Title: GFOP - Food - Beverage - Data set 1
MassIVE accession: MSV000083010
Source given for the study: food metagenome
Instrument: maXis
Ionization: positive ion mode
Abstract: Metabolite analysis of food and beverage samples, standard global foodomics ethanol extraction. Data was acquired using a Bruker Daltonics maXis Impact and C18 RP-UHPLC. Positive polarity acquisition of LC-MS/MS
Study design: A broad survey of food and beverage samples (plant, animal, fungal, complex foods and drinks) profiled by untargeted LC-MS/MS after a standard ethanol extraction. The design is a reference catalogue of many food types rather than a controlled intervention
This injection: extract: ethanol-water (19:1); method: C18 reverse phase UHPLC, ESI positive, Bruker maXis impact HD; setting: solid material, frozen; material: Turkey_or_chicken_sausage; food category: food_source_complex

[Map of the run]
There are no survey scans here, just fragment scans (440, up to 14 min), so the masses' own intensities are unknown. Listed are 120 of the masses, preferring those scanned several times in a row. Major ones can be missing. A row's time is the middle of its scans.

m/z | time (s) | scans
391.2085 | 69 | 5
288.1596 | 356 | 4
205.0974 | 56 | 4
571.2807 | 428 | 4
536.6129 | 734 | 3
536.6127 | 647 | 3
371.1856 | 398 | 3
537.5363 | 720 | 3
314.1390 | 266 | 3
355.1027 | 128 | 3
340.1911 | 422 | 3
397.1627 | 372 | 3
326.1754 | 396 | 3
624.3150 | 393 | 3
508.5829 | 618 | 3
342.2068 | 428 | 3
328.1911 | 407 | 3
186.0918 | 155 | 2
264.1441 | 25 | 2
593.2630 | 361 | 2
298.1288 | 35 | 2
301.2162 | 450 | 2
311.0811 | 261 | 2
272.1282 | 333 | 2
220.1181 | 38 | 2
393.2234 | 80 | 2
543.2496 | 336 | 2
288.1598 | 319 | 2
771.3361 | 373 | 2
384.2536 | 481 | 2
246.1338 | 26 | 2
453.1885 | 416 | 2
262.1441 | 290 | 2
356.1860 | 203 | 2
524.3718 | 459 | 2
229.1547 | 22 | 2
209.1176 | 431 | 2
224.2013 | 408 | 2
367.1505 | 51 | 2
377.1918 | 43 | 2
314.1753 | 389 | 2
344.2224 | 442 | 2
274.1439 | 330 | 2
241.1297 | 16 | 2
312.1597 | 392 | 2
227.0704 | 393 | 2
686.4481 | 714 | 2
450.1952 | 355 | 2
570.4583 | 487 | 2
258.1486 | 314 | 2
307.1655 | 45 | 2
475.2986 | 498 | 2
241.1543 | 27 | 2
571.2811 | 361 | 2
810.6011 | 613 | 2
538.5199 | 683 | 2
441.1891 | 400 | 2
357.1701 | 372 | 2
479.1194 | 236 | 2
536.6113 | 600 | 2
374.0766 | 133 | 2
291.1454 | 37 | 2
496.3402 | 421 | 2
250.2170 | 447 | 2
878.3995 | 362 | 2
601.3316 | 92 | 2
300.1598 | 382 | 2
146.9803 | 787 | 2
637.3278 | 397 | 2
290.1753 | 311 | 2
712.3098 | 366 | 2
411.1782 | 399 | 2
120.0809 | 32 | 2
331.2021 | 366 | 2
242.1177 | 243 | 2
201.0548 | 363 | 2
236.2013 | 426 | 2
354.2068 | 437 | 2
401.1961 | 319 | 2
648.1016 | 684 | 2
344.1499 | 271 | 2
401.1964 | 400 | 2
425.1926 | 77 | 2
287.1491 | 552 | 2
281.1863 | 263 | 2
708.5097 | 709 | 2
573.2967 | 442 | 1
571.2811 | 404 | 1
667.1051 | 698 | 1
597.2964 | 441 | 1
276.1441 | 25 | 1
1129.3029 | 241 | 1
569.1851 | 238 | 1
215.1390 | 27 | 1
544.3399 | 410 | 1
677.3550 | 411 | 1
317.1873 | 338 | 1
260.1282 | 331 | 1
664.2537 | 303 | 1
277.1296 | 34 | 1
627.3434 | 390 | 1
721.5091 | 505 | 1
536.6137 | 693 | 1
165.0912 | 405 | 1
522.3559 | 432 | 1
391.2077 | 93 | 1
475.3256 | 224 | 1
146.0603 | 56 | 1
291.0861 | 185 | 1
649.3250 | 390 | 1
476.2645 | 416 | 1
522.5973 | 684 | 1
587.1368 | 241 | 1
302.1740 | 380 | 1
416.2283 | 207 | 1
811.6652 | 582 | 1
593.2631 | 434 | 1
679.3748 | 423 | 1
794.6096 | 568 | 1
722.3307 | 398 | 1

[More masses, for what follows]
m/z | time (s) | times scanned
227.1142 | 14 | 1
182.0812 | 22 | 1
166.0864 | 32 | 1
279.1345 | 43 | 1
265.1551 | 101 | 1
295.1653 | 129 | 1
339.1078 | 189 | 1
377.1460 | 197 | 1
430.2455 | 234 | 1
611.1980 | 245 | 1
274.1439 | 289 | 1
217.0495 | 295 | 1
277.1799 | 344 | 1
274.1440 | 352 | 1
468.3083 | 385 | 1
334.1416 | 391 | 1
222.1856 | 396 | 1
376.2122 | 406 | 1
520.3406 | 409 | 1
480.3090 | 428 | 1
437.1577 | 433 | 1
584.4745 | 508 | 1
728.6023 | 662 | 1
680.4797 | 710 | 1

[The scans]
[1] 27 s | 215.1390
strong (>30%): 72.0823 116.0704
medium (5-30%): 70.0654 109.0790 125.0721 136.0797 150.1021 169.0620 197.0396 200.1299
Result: [M+H]+ of Valylproline (C10H18N2O3); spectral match. C1CC(C(=O)O)N(C(=O)C(N)C(C)C)C1. (Organic acids and derivatives > Carboxylic acids and derivatives).
Peak assignments: 125.0721 C6H9N2O+ (C4H10O2 lost); 116.0704 C5H10NO2+ from *N1CCCC1C(=O)O; 70.0654 C4H8N+ pyrrolinium (proline/pyrrolidine immonium)

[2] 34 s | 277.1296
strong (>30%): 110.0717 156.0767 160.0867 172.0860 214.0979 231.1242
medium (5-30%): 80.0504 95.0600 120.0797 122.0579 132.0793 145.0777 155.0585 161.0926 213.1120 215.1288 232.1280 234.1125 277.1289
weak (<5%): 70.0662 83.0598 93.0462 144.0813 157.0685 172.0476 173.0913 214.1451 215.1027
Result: [M+H]+ of C13H16N4O3, probably O=C(CCn1cccc1)NC(Cc1cnc[nH]1)C(=O)O. Class: Carboxylic acids and derivatives.
Structure candidates for C13H16N4O3 [M+H]+, most likely first: O=C(CCn1cccc1)NC(Cc1cnc[nH]1)C(=O)O, p=75%; not listed, p=25%
Peak assignments: 277.1289 precursor; 231.1242 C12H15N4O+ (CH2O2 lost); 215.1288 C12H15N4+ (CH2O3 lost); 214.0979 C12H12N3O+ (CH5NO2 lost); 160.0867 C9H10N3+; 156.0767 C6H10N3O2+ from *NC(Cc1cnc[nH]1)C(=O)O; 110.0717 C5H8N3+ histidine immonium; 95.0600 C5H7N2+; 83.0598 C4H7N2+ from *Cc1cnc[nH]1; 80.0504 C5H6N+ from *Cn1cccc1

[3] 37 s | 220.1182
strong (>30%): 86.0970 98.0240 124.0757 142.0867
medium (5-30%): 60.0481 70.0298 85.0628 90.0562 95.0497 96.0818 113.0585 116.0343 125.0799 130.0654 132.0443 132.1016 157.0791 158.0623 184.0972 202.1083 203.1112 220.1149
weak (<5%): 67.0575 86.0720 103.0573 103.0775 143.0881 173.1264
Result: pantothenic acid, CC(C)(CO)C(O)C(=O)NCCC(=O)O; C9H17NO5, [M+H]+. No standard was run. Class: Organooxygen compounds.
Structure candidates for C9H17NO5 [M+H]+, most likely first: pantothenic acid, CC(C)(CO)C(O)C(=O)NCCC(=O)O, p=91%; not listed, p=9%
Peak assignments: 202.1083 C9H16NO4+ (H2O lost); 184.0972 C9H14NO3+ (2 H2O lost); 142.0867 C7H12NO2+ (C2H6O3 lost); 132.1016 C6H14NO2+ (C3H4O3 lost); 132.0443 C8H6NO+; 130.0654 C9H8N+; 124.0757 C7H10NO+; 116.0343 C4H6NO3+ from *C(=O)NCCC(=O)O; 98.0240 C4H4NO2+; 96.0818 C6H10N+; 95.0497 C6H7O+; 86.0970 C5H12N+; 70.0298 C3H4NO+

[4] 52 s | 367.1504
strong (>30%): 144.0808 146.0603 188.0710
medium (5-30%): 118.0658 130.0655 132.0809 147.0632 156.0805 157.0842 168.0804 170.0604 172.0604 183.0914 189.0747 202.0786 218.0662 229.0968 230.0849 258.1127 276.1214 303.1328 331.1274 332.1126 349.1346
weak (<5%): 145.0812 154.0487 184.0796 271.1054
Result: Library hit: 1-beta-D-Glucopyranosyl-L-tryptophan; C17H22N2O7; [M+H]+; OC1C(O)C(CO)OC(n2cc(CC(N)C(=O)O)c3ccccc32)C1O. Belongs to Nucleoside and nucleotide analogues.
Peak assignments: 332.1126 C17H18NO6+ (H2O + NH3 lost); 303.1328 C13H21NO7+•; 258.1127 C15H16NO3+; 229.0968 C13H13N2O2+; 218.0662 C8H12NO6+; 188.0710 C11H10NO2+; 183.0914 C12H11N2+; 172.0604 C7H10NO4+; 170.0604 C11H8NO+; 168.0804 C12H10N+; 156.0805 C11H10N+; 146.0603 C9H8NO+; 144.0808 C10H10N+; 132.0809 C9H10N+; 130.0655 C9H8N+ indolylmethyl (quinolinium); 118.0658 C8H8N+

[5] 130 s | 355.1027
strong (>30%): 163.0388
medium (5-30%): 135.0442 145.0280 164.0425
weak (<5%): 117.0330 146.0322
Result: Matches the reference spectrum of Chlorogenic Acid. Formula C16H18O9, ion [M+H]+, structure O=C(C=Cc1ccc(O)c(O)c1)OC1CC(O)(C(=O)O)CC(O)C1O. Alternative with the same formula: Cryptochlorogenic acid (O=C(C=Cc1ccc(O)c(O)c1)OC1C(O)CC(O)(C(=O)O)CC1O). (Organooxygen compounds).
Peak assignments: 163.0388 C9H7O3+; 145.0280 C9H5O2+; 135.0442 C8H7O2+; 117.0330 C8H5O+

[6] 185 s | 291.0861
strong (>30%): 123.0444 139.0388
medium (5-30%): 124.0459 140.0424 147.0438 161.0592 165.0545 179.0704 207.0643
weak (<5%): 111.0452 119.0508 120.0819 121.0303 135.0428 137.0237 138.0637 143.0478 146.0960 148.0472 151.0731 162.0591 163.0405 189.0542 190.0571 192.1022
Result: epicatechin, C15H14O6, [M+H]+, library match (level 2). SMILES Oc1cc(O)c2c(c1)OC(c1ccc(O)c(O)c1)C(O)C2 Ambiguous: 3`,4,4`,5,7-Pentahydroxyflavan (Oc1cc(O)c2c(c1)OC(c1ccc(O)c(O)c1)CC2O) fits too. Class: Phenylpropanoids and polyketides > Flavonoids.
Peak assignments: 189.0542 C11H9O3+; 179.0704 C10H11O3+; 165.0545 C9H9O3+; 161.0592 C10H9O2+; 147.0438 C9H7O2+; 139.0388 C7H7O3+; 137.0237 C7H5O3+; 123.0444 C7H7O2+; 111.0452 C6H7O2+

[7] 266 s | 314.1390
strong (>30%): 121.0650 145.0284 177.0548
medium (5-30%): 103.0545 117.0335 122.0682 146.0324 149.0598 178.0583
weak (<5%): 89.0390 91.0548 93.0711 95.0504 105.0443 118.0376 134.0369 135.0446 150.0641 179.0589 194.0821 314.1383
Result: Putatively feruloyltyramine (C18H19NO4, [M+H]+): COc1cc(C=CC(=O)NCCc2ccc(O)cc2)ccc1O. (Phenols).
Peak assignments: 314.1383 precursor; 194.0821 C10H12NO3+ from *NC(=O)C=Cc1ccc(O)c(OC)c1; 177.0548 C10H9O3+ feruloyl acylium; 149.0598 C9H9O2+ from *C=Cc1ccc(O)c(OC)c1; 145.0284 C9H5O2+; 121.0650 C8H9O+ from *CCc1ccc(O)cc1; 117.0335 C8H5O+; 103.0545 C8H7+; 91.0548 C7H7+ benzyl/tropylium; 89.0390 C7H5+

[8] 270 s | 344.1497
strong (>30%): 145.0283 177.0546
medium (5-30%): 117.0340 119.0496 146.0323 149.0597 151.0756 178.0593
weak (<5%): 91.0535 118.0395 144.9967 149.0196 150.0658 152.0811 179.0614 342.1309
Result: Neutral formula C19H21NO5 ([M+H]+); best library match n-feruloyl-3-methoxytyramine, SMILES OC(C=Cc1ccc(O)c(OC)c1)=NCCc1ccc(O)c(OC)c1. Regioisomers cannot be ruled out by MS2. Belongs to Phenylpropanoids and polyketides > Cinnamic acids and derivatives.
Peak assignments: 177.0546 C10H9O3+; 151.0756 C9H11O2+; 149.0597 C9H9O2+; 145.0283 C9H5O2+; 119.0496 C8H7O+; 117.0340 C8H5O+

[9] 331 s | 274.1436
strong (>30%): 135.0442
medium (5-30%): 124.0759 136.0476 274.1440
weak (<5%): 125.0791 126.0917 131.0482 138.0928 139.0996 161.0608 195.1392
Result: [M+H]+ of C16H19NO3, probably Piperamide-C5:1, O=C(C=CCCc1ccc2c(c1)OCO2)N1CCCC1. Class: Benzodioxoles.
Structure candidates for C16H19NO3 [M+H]+, most likely first: Piperamide-C5:1, O=C(C=CCCc1ccc2c(c1)OCO2)N1CCCC1, p=71%; not listed, p=29%
Peak assignments: 274.1440 precursor; 135.0442 C8H7O2+ methylenedioxybenzyl or methoxybenzoyl; 124.0759 C7H10NO+ from *C=CC(=O)N1CCCC1

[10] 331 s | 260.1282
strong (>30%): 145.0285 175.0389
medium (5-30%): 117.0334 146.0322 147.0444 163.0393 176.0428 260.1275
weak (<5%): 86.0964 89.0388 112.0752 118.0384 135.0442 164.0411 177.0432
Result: [M+H]+, C15H17NO3, O=C(C=Cc1ccc2c(c1)OCO2)N1CCCCC1, Ilepcimide [level 2]. Class: Cinnamic acids and derivatives.
Peak assignments: 260.1275 precursor; 175.0389 C10H7O3+ from *C(=O)C=Cc1ccc2c(c1)OCO2; 163.0393 C9H7O3+ caffeoyl acylium; 147.0444 C9H7O2+ coumaroyl acylium; 145.0285 C9H5O2+; 135.0442 C8H7O2+; 117.0334 C8H5O+; 112.0752 C6H10NO+ from *C(=O)N1CCCCC1; 89.0388 C7H5+; 86.0964 C5H12N+ from *N1CCCCC1

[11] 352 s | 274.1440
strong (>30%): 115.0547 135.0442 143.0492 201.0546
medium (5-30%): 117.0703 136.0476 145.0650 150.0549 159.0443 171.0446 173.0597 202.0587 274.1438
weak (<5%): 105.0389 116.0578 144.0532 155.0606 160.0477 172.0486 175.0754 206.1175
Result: Level 2: Piperlonguminine | C16H19NO3 | [M+H]+ | CC(C)CNC(=O)C=CC=Cc1ccc2c(c1)OCO2. (Organoheterocyclic compounds / Benzodioxoles).
Peak assignments: 274.1438 precursor; 206.1175 C12H16NO2+ (C4H4O lost); 201.0546 C12H9O3+ from *C(=O)C=CC=Cc1ccc2c(c1)OCO2; 173.0597 C11H9O2+ from *C=CC=Cc1ccc2c(c1)OCO2; 171.0446 C11H7O2+; 159.0443 C10H7O2+; 150.0549 C8H8NO2+; 145.0650 C10H9O+; 143.0492 C10H7O+; 135.0442 C8H7O2+; 117.0703 C9H9+; 115.0547 C9H7+

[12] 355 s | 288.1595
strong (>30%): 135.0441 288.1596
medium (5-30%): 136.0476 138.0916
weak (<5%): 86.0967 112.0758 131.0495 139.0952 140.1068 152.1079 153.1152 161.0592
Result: Putatively Piperanine (C17H21NO3, [M+H]+): O=C(C=CCCc1ccc2c(c1)OCO2)N1CCCCC1 A positional isomer or stereoisomer could give the same spectrum. Class: Organoheterocyclic compounds / Benzodioxoles.
Peak assignments: 288.1596 precursor; 161.0592 C10H9O2+; 152.1079 C9H14NO+ from *CC=CC(=O)N1CCCCC1; 140.1068 C8H14NO+ from *C=CC(=O)N1CCCCC1; 138.0916 C8H12NO+ from *C=CC(=O)N1CCCCC1; 135.0441 C8H7O2+ methylenedioxybenzyl or methoxybenzoyl; 131.0495 C9H7O+

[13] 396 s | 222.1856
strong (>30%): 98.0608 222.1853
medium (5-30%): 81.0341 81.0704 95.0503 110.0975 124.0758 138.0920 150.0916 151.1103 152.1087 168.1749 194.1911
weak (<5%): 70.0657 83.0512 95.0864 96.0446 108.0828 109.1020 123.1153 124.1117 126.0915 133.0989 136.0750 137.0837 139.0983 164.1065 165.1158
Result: Likely the lipid FA 10:2 amide of pyrrolidine (C14H23NO, [M+H]+).
Peak assignments: 222.1853 precursor; 194.1911 C13H24N+ (CO lost); 168.1749 C11H22N+ (C3H2O lost); 165.1158 C10H15NO+•; 164.1065 C10H14NO+ (C4H10 lost); 150.0916 C9H12NO+ (C5H12 lost); 138.0920 C8H12NO+ (C6H12 lost); 137.0837 C8H11NO+•; 136.0750 C8H10NO+ (C6H14 lost); 126.0915 C7H12NO+ (C7H12 lost); 124.1117 C8H14N+ (C6H10O lost); 124.0758 C7H10NO+ (C7H14 lost); 110.0975 C7H12N+; 109.1020 C8H13+; 98.0608 C5H8NO+; 96.0446 C5H6NO+; 95.0864 C7H11+; 95.0503 C6H7O+; 81.0704 C6H9+; 81.0341 C5H5O+; 70.0657 C4H8N+

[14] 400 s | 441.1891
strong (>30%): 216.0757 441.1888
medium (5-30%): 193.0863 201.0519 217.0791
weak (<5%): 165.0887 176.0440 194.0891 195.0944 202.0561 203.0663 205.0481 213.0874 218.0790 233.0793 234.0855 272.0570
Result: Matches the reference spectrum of 2-(4-Allyl-2,6-dimethoxyphenoxy)-1-(3,4,5-trimethoxyphenyl)-1-propanol. Formula C23H30O7, ion [M+Na]+, structure C=CCc1cc(OC)c(OC(C)C(O)c2cc(OC)c(OC)c(OC)c2)c(OC)c1. Stereochemistry is not determined. Compound class: Lignans, neolignans and related compounds.
Peak assignments: 441.1888 precursor; 233.0793 C11H14NaO4+; 216.0757 C11H13NaO3+•; 205.0481 C9H10NaO4+; 201.0519 C10H10NaO3+

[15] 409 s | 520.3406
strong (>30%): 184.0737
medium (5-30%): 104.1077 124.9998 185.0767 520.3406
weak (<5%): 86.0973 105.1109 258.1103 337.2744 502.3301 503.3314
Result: Level 3: LPC 18:2 | C26H50NO7P | [M+H]+. Double-bond position and branching are not determined.
Peak assignments: 520.3406 precursor; 502.3301 C26H49NO6P+ (H2O lost); 184.0737 C5H15NO4P+; 124.9998 C2H6O4P+; 104.1077 C5H14NO+

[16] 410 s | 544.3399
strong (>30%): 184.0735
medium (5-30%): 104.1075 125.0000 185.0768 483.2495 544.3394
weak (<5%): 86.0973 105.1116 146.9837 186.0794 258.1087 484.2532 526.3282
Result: Level 3: LPC 20:4 | C28H50NO7P | [M+H]+.
Peak assignments: 544.3394 precursor; 526.3282 C28H49NO6P+ (H2O lost); 184.0735 C5H15NO4P+; 125.0000 C2H6O4P+; 104.1075 C5H14NO+

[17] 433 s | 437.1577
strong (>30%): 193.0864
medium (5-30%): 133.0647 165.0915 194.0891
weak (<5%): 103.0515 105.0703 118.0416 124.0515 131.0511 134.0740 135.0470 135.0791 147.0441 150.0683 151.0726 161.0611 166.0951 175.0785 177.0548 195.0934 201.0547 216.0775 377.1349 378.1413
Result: [M+Na]+ of C23H26O7, probably C=CCc1cc(OC)c(OC(C)C(OC(C)=O)c2ccc3c(c2)OCO3)c(OC)c1. Class: Benzene and substituted derivatives.
Structure candidates for C23H26O7 [M+Na]+, most likely first: C=CCc1cc(OC)c(OC(C)C(OC(C)=O)c2ccc3c(c2)OCO3)c(OC)c1, p=71%; not listed, p=29%
Peak assignments: 193.0864 C11H13O3+ from *Oc1c(OC)cc(CC=C)cc1OC; 165.0915 C10H13O2+; 133.0647 C9H9O+

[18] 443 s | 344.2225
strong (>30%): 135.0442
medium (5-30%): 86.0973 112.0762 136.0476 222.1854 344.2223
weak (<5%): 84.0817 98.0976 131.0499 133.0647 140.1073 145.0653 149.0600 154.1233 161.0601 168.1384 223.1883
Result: Level 2: Piperolein B | C21H29NO3 | [M+H]+ | C1CCCCN1C(=O)CCCCCCC=Cc1ccc2c(c1)OCO2. Compound class: Organoheterocyclic compounds / Benzodioxoles.
Peak assignments: 344.2223 precursor; 222.1854 C14H24NO+ from *C=CCCCCCCC(=O)N1CCCCC1; 154.1233 C9H16NO+ from *CCCC(=O)N1CCCCC1; 145.0653 C10H9O+; 140.1073 C8H14NO+ from *CCC(=O)N1CCCCC1; 135.0442 C8H7O2+; 133.0647 C9H9O+; 131.0499 C9H7O+; 112.0762 C6H10NO+ from *C(=O)N1CCCCC1; 98.0976 C6H12N+; 86.0973 C5H12N+ from *N1CCCCC1; 84.0817 C5H10N+ tetrahydropyridinium (piperidine type)

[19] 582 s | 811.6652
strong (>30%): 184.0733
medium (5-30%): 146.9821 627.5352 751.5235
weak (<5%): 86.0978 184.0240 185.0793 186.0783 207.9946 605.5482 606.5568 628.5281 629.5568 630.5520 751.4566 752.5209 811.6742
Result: [M+H]+ of SM 42:3;O2, C47H91N2O6P.
Peak assignments: 811.6742 precursor; 184.0733 C5H15NO4P+

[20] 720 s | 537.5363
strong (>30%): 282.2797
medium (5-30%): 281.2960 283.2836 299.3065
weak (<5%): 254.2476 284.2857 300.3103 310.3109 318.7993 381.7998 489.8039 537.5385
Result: [M+H]+ of C34H68N2O2; a weak lead is N-[2-(hexadecanoylamino)ethyl]hexadecanamide, CCCCCCCCCCCCCCCC(=O)NCCNC(=O)CCCCCCCCCCCCCCC or something close to it. Class: Fatty Acyls.
Peak assignments: 537.5385 precursor; 299.3065 C18H39N2O+; 282.2797 C18H36NO+; 281.2960 C18H37N2+

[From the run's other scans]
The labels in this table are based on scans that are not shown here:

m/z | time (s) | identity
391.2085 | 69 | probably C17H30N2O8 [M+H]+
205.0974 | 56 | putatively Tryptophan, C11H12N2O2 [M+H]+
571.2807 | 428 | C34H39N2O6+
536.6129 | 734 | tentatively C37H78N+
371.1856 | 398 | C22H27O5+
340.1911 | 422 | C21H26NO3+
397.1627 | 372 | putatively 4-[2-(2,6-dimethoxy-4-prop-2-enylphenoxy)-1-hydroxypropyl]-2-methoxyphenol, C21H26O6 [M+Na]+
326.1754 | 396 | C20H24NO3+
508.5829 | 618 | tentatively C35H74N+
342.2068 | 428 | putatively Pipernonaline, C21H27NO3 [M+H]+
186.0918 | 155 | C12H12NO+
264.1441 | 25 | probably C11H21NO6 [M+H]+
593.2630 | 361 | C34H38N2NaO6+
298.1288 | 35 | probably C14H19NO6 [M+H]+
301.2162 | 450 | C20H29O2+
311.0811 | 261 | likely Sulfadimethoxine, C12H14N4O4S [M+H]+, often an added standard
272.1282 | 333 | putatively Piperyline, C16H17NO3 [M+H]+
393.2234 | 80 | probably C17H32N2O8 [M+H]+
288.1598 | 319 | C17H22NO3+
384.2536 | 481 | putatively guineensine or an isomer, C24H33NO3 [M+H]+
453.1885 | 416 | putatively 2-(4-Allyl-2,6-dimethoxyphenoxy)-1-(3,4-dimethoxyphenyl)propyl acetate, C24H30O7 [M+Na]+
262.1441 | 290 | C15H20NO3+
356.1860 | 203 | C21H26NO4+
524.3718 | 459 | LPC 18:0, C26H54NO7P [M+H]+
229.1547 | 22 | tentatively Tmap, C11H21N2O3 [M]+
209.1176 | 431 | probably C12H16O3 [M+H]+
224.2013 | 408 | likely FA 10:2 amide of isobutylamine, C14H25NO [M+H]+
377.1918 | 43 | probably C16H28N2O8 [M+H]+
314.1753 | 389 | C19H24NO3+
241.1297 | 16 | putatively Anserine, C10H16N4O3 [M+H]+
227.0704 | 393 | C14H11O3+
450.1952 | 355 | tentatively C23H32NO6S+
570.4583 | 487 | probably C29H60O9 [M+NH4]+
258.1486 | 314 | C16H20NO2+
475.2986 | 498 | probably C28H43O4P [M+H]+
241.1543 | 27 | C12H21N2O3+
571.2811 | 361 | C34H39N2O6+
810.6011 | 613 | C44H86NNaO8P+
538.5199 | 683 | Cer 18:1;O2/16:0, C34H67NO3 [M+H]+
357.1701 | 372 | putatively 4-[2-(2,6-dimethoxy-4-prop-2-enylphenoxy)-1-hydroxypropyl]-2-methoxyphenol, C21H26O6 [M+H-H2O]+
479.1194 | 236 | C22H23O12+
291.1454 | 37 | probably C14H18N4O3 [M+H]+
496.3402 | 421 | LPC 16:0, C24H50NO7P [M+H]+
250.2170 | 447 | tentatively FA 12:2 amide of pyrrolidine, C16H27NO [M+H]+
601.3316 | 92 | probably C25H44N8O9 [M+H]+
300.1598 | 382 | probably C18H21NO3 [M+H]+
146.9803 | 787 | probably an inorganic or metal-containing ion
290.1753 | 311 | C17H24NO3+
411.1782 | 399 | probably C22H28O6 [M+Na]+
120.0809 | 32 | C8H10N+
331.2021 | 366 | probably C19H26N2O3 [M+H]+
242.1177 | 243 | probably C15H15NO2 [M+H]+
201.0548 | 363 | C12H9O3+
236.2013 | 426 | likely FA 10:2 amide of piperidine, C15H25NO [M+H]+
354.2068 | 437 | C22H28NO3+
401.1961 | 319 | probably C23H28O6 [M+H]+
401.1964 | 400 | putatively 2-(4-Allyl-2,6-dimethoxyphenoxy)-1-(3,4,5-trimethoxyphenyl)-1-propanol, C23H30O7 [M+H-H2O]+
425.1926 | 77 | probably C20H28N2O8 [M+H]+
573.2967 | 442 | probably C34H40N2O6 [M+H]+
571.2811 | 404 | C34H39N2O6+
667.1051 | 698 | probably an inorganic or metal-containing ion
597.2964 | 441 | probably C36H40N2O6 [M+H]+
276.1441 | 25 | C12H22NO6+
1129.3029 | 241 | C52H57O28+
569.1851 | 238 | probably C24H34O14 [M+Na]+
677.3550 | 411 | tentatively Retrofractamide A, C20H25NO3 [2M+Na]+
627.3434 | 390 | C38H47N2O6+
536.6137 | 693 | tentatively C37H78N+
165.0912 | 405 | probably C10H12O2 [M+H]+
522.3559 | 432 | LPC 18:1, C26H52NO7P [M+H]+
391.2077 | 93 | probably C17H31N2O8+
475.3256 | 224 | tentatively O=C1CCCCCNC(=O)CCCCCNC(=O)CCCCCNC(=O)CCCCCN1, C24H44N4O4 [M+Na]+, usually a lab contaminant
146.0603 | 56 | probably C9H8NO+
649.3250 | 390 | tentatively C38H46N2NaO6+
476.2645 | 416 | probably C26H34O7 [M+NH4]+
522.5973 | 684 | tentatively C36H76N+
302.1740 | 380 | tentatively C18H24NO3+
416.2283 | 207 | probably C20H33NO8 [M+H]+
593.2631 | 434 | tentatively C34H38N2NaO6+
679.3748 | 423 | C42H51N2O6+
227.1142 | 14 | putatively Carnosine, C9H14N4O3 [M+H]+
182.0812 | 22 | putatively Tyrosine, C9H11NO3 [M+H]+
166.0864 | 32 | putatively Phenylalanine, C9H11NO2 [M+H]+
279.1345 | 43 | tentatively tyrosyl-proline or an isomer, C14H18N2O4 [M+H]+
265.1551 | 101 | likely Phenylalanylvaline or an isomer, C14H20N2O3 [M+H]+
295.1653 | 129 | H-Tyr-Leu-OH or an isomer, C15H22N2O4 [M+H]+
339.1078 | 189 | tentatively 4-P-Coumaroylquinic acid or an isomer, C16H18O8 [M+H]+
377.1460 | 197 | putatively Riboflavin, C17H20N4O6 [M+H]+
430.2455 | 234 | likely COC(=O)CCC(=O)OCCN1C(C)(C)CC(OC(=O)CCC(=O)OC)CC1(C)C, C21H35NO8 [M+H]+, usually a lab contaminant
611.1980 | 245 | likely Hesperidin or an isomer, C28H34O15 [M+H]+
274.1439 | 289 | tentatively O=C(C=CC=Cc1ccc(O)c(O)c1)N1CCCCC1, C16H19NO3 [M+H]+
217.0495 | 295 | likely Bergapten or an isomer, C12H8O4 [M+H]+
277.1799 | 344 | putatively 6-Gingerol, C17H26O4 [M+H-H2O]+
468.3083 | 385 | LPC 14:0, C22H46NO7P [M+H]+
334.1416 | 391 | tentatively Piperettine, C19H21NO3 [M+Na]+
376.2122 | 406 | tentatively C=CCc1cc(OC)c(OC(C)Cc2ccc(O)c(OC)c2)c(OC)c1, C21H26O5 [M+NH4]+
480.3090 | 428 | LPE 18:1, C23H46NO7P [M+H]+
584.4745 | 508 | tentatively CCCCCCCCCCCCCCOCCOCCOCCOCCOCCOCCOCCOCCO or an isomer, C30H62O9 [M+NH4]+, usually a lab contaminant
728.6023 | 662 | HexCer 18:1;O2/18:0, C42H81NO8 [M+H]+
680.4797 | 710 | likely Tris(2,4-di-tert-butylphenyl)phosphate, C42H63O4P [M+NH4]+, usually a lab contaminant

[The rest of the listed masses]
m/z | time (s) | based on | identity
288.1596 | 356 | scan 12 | putatively Piperanine, C17H21NO3 [M+H]+
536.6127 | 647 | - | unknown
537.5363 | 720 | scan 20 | tentatively N-[2-(hexadecanoylamino)ethyl]hexadecanamide or an isomer, C34H68N2O2 [M+H]+, usually a lab contaminant
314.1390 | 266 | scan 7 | putatively feruloyltyramine, C18H19NO4 [M+H]+
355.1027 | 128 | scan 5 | putatively Chlorogenic Acid or an isomer, C16H18O9 [M+H]+
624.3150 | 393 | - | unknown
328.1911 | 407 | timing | probably [M+H]+ of the molecule that gives 677.3550 (tentatively Retrofractamide A)
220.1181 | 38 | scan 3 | pantothenic acid, C9H17NO5 [M+H]+
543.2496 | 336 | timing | probably [2M+H]+ of the molecule that gives 272.1282 (putatively Piperyline)
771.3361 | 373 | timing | probably [2M+Na]+ of the molecule that gives 397.1627 (C21H26O6)
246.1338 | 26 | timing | probably [M+H-H2O]+ of the molecule that gives 264.1441 (C11H21NO6)
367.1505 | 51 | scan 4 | putatively 1-beta-D-Glucopyranosyl-L-tryptophan, C17H22N2O7 [M+H]+
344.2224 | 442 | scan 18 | putatively Piperolein B, C21H29NO3 [M+H]+
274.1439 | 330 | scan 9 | likely Piperamide-C5:1, C16H19NO3 [M+H]+
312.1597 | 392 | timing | probably [M+H]+ of the molecule that gives 334.1416 (tentatively Piperettine)
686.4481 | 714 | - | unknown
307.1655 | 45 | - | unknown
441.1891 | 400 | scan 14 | putatively 2-(4-Allyl-2,6-dimethoxyphenoxy)-1-(3,4,5-trimethoxyphenyl)-1-propanol, C23H30O7 [M+Na]+
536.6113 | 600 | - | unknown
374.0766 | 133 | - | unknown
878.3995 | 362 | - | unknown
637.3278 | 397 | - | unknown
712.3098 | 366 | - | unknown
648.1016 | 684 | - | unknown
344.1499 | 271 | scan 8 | putatively n-feruloyl-3-methoxytyramine, C19H21NO5 [M+H]+
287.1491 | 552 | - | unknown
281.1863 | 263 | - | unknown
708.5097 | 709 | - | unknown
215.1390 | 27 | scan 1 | putatively Valylproline, C10H18N2O3 [M+H]+
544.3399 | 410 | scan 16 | LPC 20:4, C28H50NO7P [M+H]+
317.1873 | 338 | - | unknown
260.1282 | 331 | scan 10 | putatively Ilepcimide, C15H17NO3 [M+H]+
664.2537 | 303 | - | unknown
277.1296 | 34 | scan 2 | likely O=C(CCn1cccc1)NC(Cc1cnc[nH]1)C(=O)O, C13H16N4O3 [M+H]+
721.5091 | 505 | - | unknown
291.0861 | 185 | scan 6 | putatively epicatechin or an isomer, C15H14O6 [M+H]+
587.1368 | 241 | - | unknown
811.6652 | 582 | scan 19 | SM 42:3;O2, C47H91N2O6P [M+H]+
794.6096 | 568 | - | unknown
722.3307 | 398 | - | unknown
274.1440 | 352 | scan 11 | putatively Piperlonguminine, C16H19NO3 [M+H]+
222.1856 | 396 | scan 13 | likely FA 10:2 amide of pyrrolidine, C14H23NO [M+H]+
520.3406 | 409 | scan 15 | LPC 18:2, C26H50NO7P [M+H]+
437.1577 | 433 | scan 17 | likely C=CCc1cc(OC)c(OC(C)C(OC(C)=O)c2ccc3c(c2)OCO3)c(OC)c1, C23H26O7 [M+Na]+

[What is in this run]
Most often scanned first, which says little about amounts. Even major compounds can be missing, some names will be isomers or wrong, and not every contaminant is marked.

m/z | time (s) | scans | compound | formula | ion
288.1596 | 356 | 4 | putatively Piperanine | C17H21NO3 | [M+H]+
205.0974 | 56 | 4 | putatively Tryptophan | C11H12N2O2 | [M+H]+
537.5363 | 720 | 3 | tentatively N-[2-(hexadecanoylamino)ethyl]hexadecanamide or an isomer, usually a lab contaminant | C34H68N2O2 | [M+H]+
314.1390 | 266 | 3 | putatively feruloyltyramine | C18H19NO4 | [M+H]+
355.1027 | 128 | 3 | putatively Chlorogenic Acid or an isomer | C16H18O9 | [M+H]+
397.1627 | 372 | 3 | putatively 4-[2-(2,6-dimethoxy-4-prop-2-enylphenoxy)-1-hydroxypropyl]-2-methoxyphenol | C21H26O6 | [M+Na]+
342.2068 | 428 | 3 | putatively Pipernonaline | C21H27NO3 | [M+H]+
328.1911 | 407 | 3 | tentatively Retrofractamide A | C20H25NO3 | probably [M+H]+
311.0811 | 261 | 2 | likely Sulfadimethoxine, often an added standard | C12H14N4O4S | [M+H]+
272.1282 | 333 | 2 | putatively Piperyline | C16H17NO3 | [M+H]+
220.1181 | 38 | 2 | pantothenic acid | C9H17NO5 | [M+H]+
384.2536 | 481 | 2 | putatively guineensine or an isomer | C24H33NO3 | [M+H]+
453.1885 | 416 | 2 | putatively 2-(4-Allyl-2,6-dimethoxyphenoxy)-1-(3,4-dimethoxyphenyl)propyl acetate | C24H30O7 | [M+Na]+
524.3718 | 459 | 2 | LPC 18:0 | C26H54NO7P | [M+H]+
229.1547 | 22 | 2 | tentatively Tmap | C11H21N2O3 | [M]+
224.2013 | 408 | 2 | likely FA 10:2 amide of isobutylamine | C14H25NO | [M+H]+
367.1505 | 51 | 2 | putatively 1-beta-D-Glucopyranosyl-L-tryptophan | C17H22N2O7 | [M+H]+
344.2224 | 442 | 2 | putatively Piperolein B | C21H29NO3 | [M+H]+
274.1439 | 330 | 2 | likely Piperamide-C5:1 | C16H19NO3 | [M+H]+
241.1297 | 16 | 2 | putatively Anserine | C10H16N4O3 | [M+H]+
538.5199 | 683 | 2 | Cer 18:1;O2/16:0 | C34H67NO3 | [M+H]+
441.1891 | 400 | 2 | putatively 2-(4-Allyl-2,6-dimethoxyphenoxy)-1-(3,4,5-trimethoxyphenyl)-1-propanol | C23H30O7 | [M+Na]+
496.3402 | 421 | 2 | LPC 16:0 | C24H50NO7P | [M+H]+
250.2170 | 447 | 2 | tentatively FA 12:2 amide of pyrrolidine | C16H27NO | [M+H]+
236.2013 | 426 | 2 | likely FA 10:2 amide of piperidine | C15H25NO | [M+H]+
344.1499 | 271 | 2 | putatively n-feruloyl-3-methoxytyramine | C19H21NO5 | [M+H]+
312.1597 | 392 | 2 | tentatively Piperettine | C19H21NO3 | probably [M+H]+
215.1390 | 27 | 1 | putatively Valylproline | C10H18N2O3 | [M+H]+
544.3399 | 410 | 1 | LPC 20:4 | C28H50NO7P | [M+H]+
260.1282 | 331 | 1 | putatively Ilepcimide | C15H17NO3 | [M+H]+
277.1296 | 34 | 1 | likely O=C(CCn1cccc1)NC(Cc1cnc[nH]1)C(=O)O | C13H16N4O3 | [M+H]+
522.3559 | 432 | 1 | LPC 18:1 | C26H52NO7P | [M+H]+
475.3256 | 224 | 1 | tentatively O=C1CCCCCNC(=O)CCCCCNC(=O)CCCCCNC(=O)CCCCCN1, usually a lab contaminant | C24H44N4O4 | [M+Na]+
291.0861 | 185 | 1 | putatively epicatechin or an isomer | C15H14O6 | [M+H]+
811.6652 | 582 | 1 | SM 42:3;O2 | C47H91N2O6P | [M+H]+
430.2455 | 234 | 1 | likely COC(=O)CCC(=O)OCCN1C(C)(C)CC(OC(=O)CCC(=O)OC)CC1(C)C, usually a lab contaminant | C21H35NO8 | [M+H]+
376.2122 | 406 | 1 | tentatively C=CCc1cc(OC)c(OC(C)Cc2ccc(O)c(OC)c2)c(OC)c1 | C21H26O5 | [M+NH4]+
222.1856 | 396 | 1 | likely FA 10:2 amide of pyrrolidine | C14H23NO | [M+H]+
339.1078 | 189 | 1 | tentatively 4-P-Coumaroylquinic acid or an isomer | C16H18O8 | [M+H]+
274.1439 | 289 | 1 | tentatively O=C(C=CC=Cc1ccc(O)c(O)c1)N1CCCCC1 | C16H19NO3 | [M+H]+
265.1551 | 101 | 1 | likely Phenylalanylvaline or an isomer | C14H20N2O3 | [M+H]+
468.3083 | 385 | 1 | LPC 14:0 | C22H46NO7P | [M+H]+
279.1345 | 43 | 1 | tentatively tyrosyl-proline or an isomer | C14H18N2O4 | [M+H]+
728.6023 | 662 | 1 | HexCer 18:1;O2/18:0 | C42H81NO8 | [M+H]+
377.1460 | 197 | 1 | putatively Riboflavin | C17H20N4O6 | [M+H]+
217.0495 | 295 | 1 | likely Bergapten or an isomer | C12H8O4 | [M+H]+
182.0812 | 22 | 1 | putatively Tyrosine | C9H11NO3 | [M+H]+
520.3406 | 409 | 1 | LPC 18:2 | C26H50NO7P | [M+H]+
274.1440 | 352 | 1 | putatively Piperlonguminine | C16H19NO3 | [M+H]+
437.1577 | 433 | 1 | likely C=CCc1cc(OC)c(OC(C)C(OC(C)=O)c2ccc3c(c2)OCO3)c(OC)c1 | C23H26O7 | [M+Na]+
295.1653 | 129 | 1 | H-Tyr-Leu-OH or an isomer | C15H22N2O4 | [M+H]+
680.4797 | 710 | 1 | likely Tris(2,4-di-tert-butylphenyl)phosphate, usually a lab contaminant | C42H63O4P | [M+NH4]+
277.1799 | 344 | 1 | putatively 6-Gingerol | C17H26O4 | [M+H-H2O]+
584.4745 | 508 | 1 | tentatively CCCCCCCCCCCCCCOCCOCCOCCOCCOCCOCCOCCOCCO or an isomer, usually a lab contaminant | C30H62O9 | [M+NH4]+
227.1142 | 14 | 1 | putatively Carnosine | C9H14N4O3 | [M+H]+
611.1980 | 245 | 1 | likely Hesperidin or an isomer | C28H34O15 | [M+H]+
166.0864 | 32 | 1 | putatively Phenylalanine | C9H11NO2 | [M+H]+
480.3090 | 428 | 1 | LPE 18:1 | C23H46NO7P | [M+H]+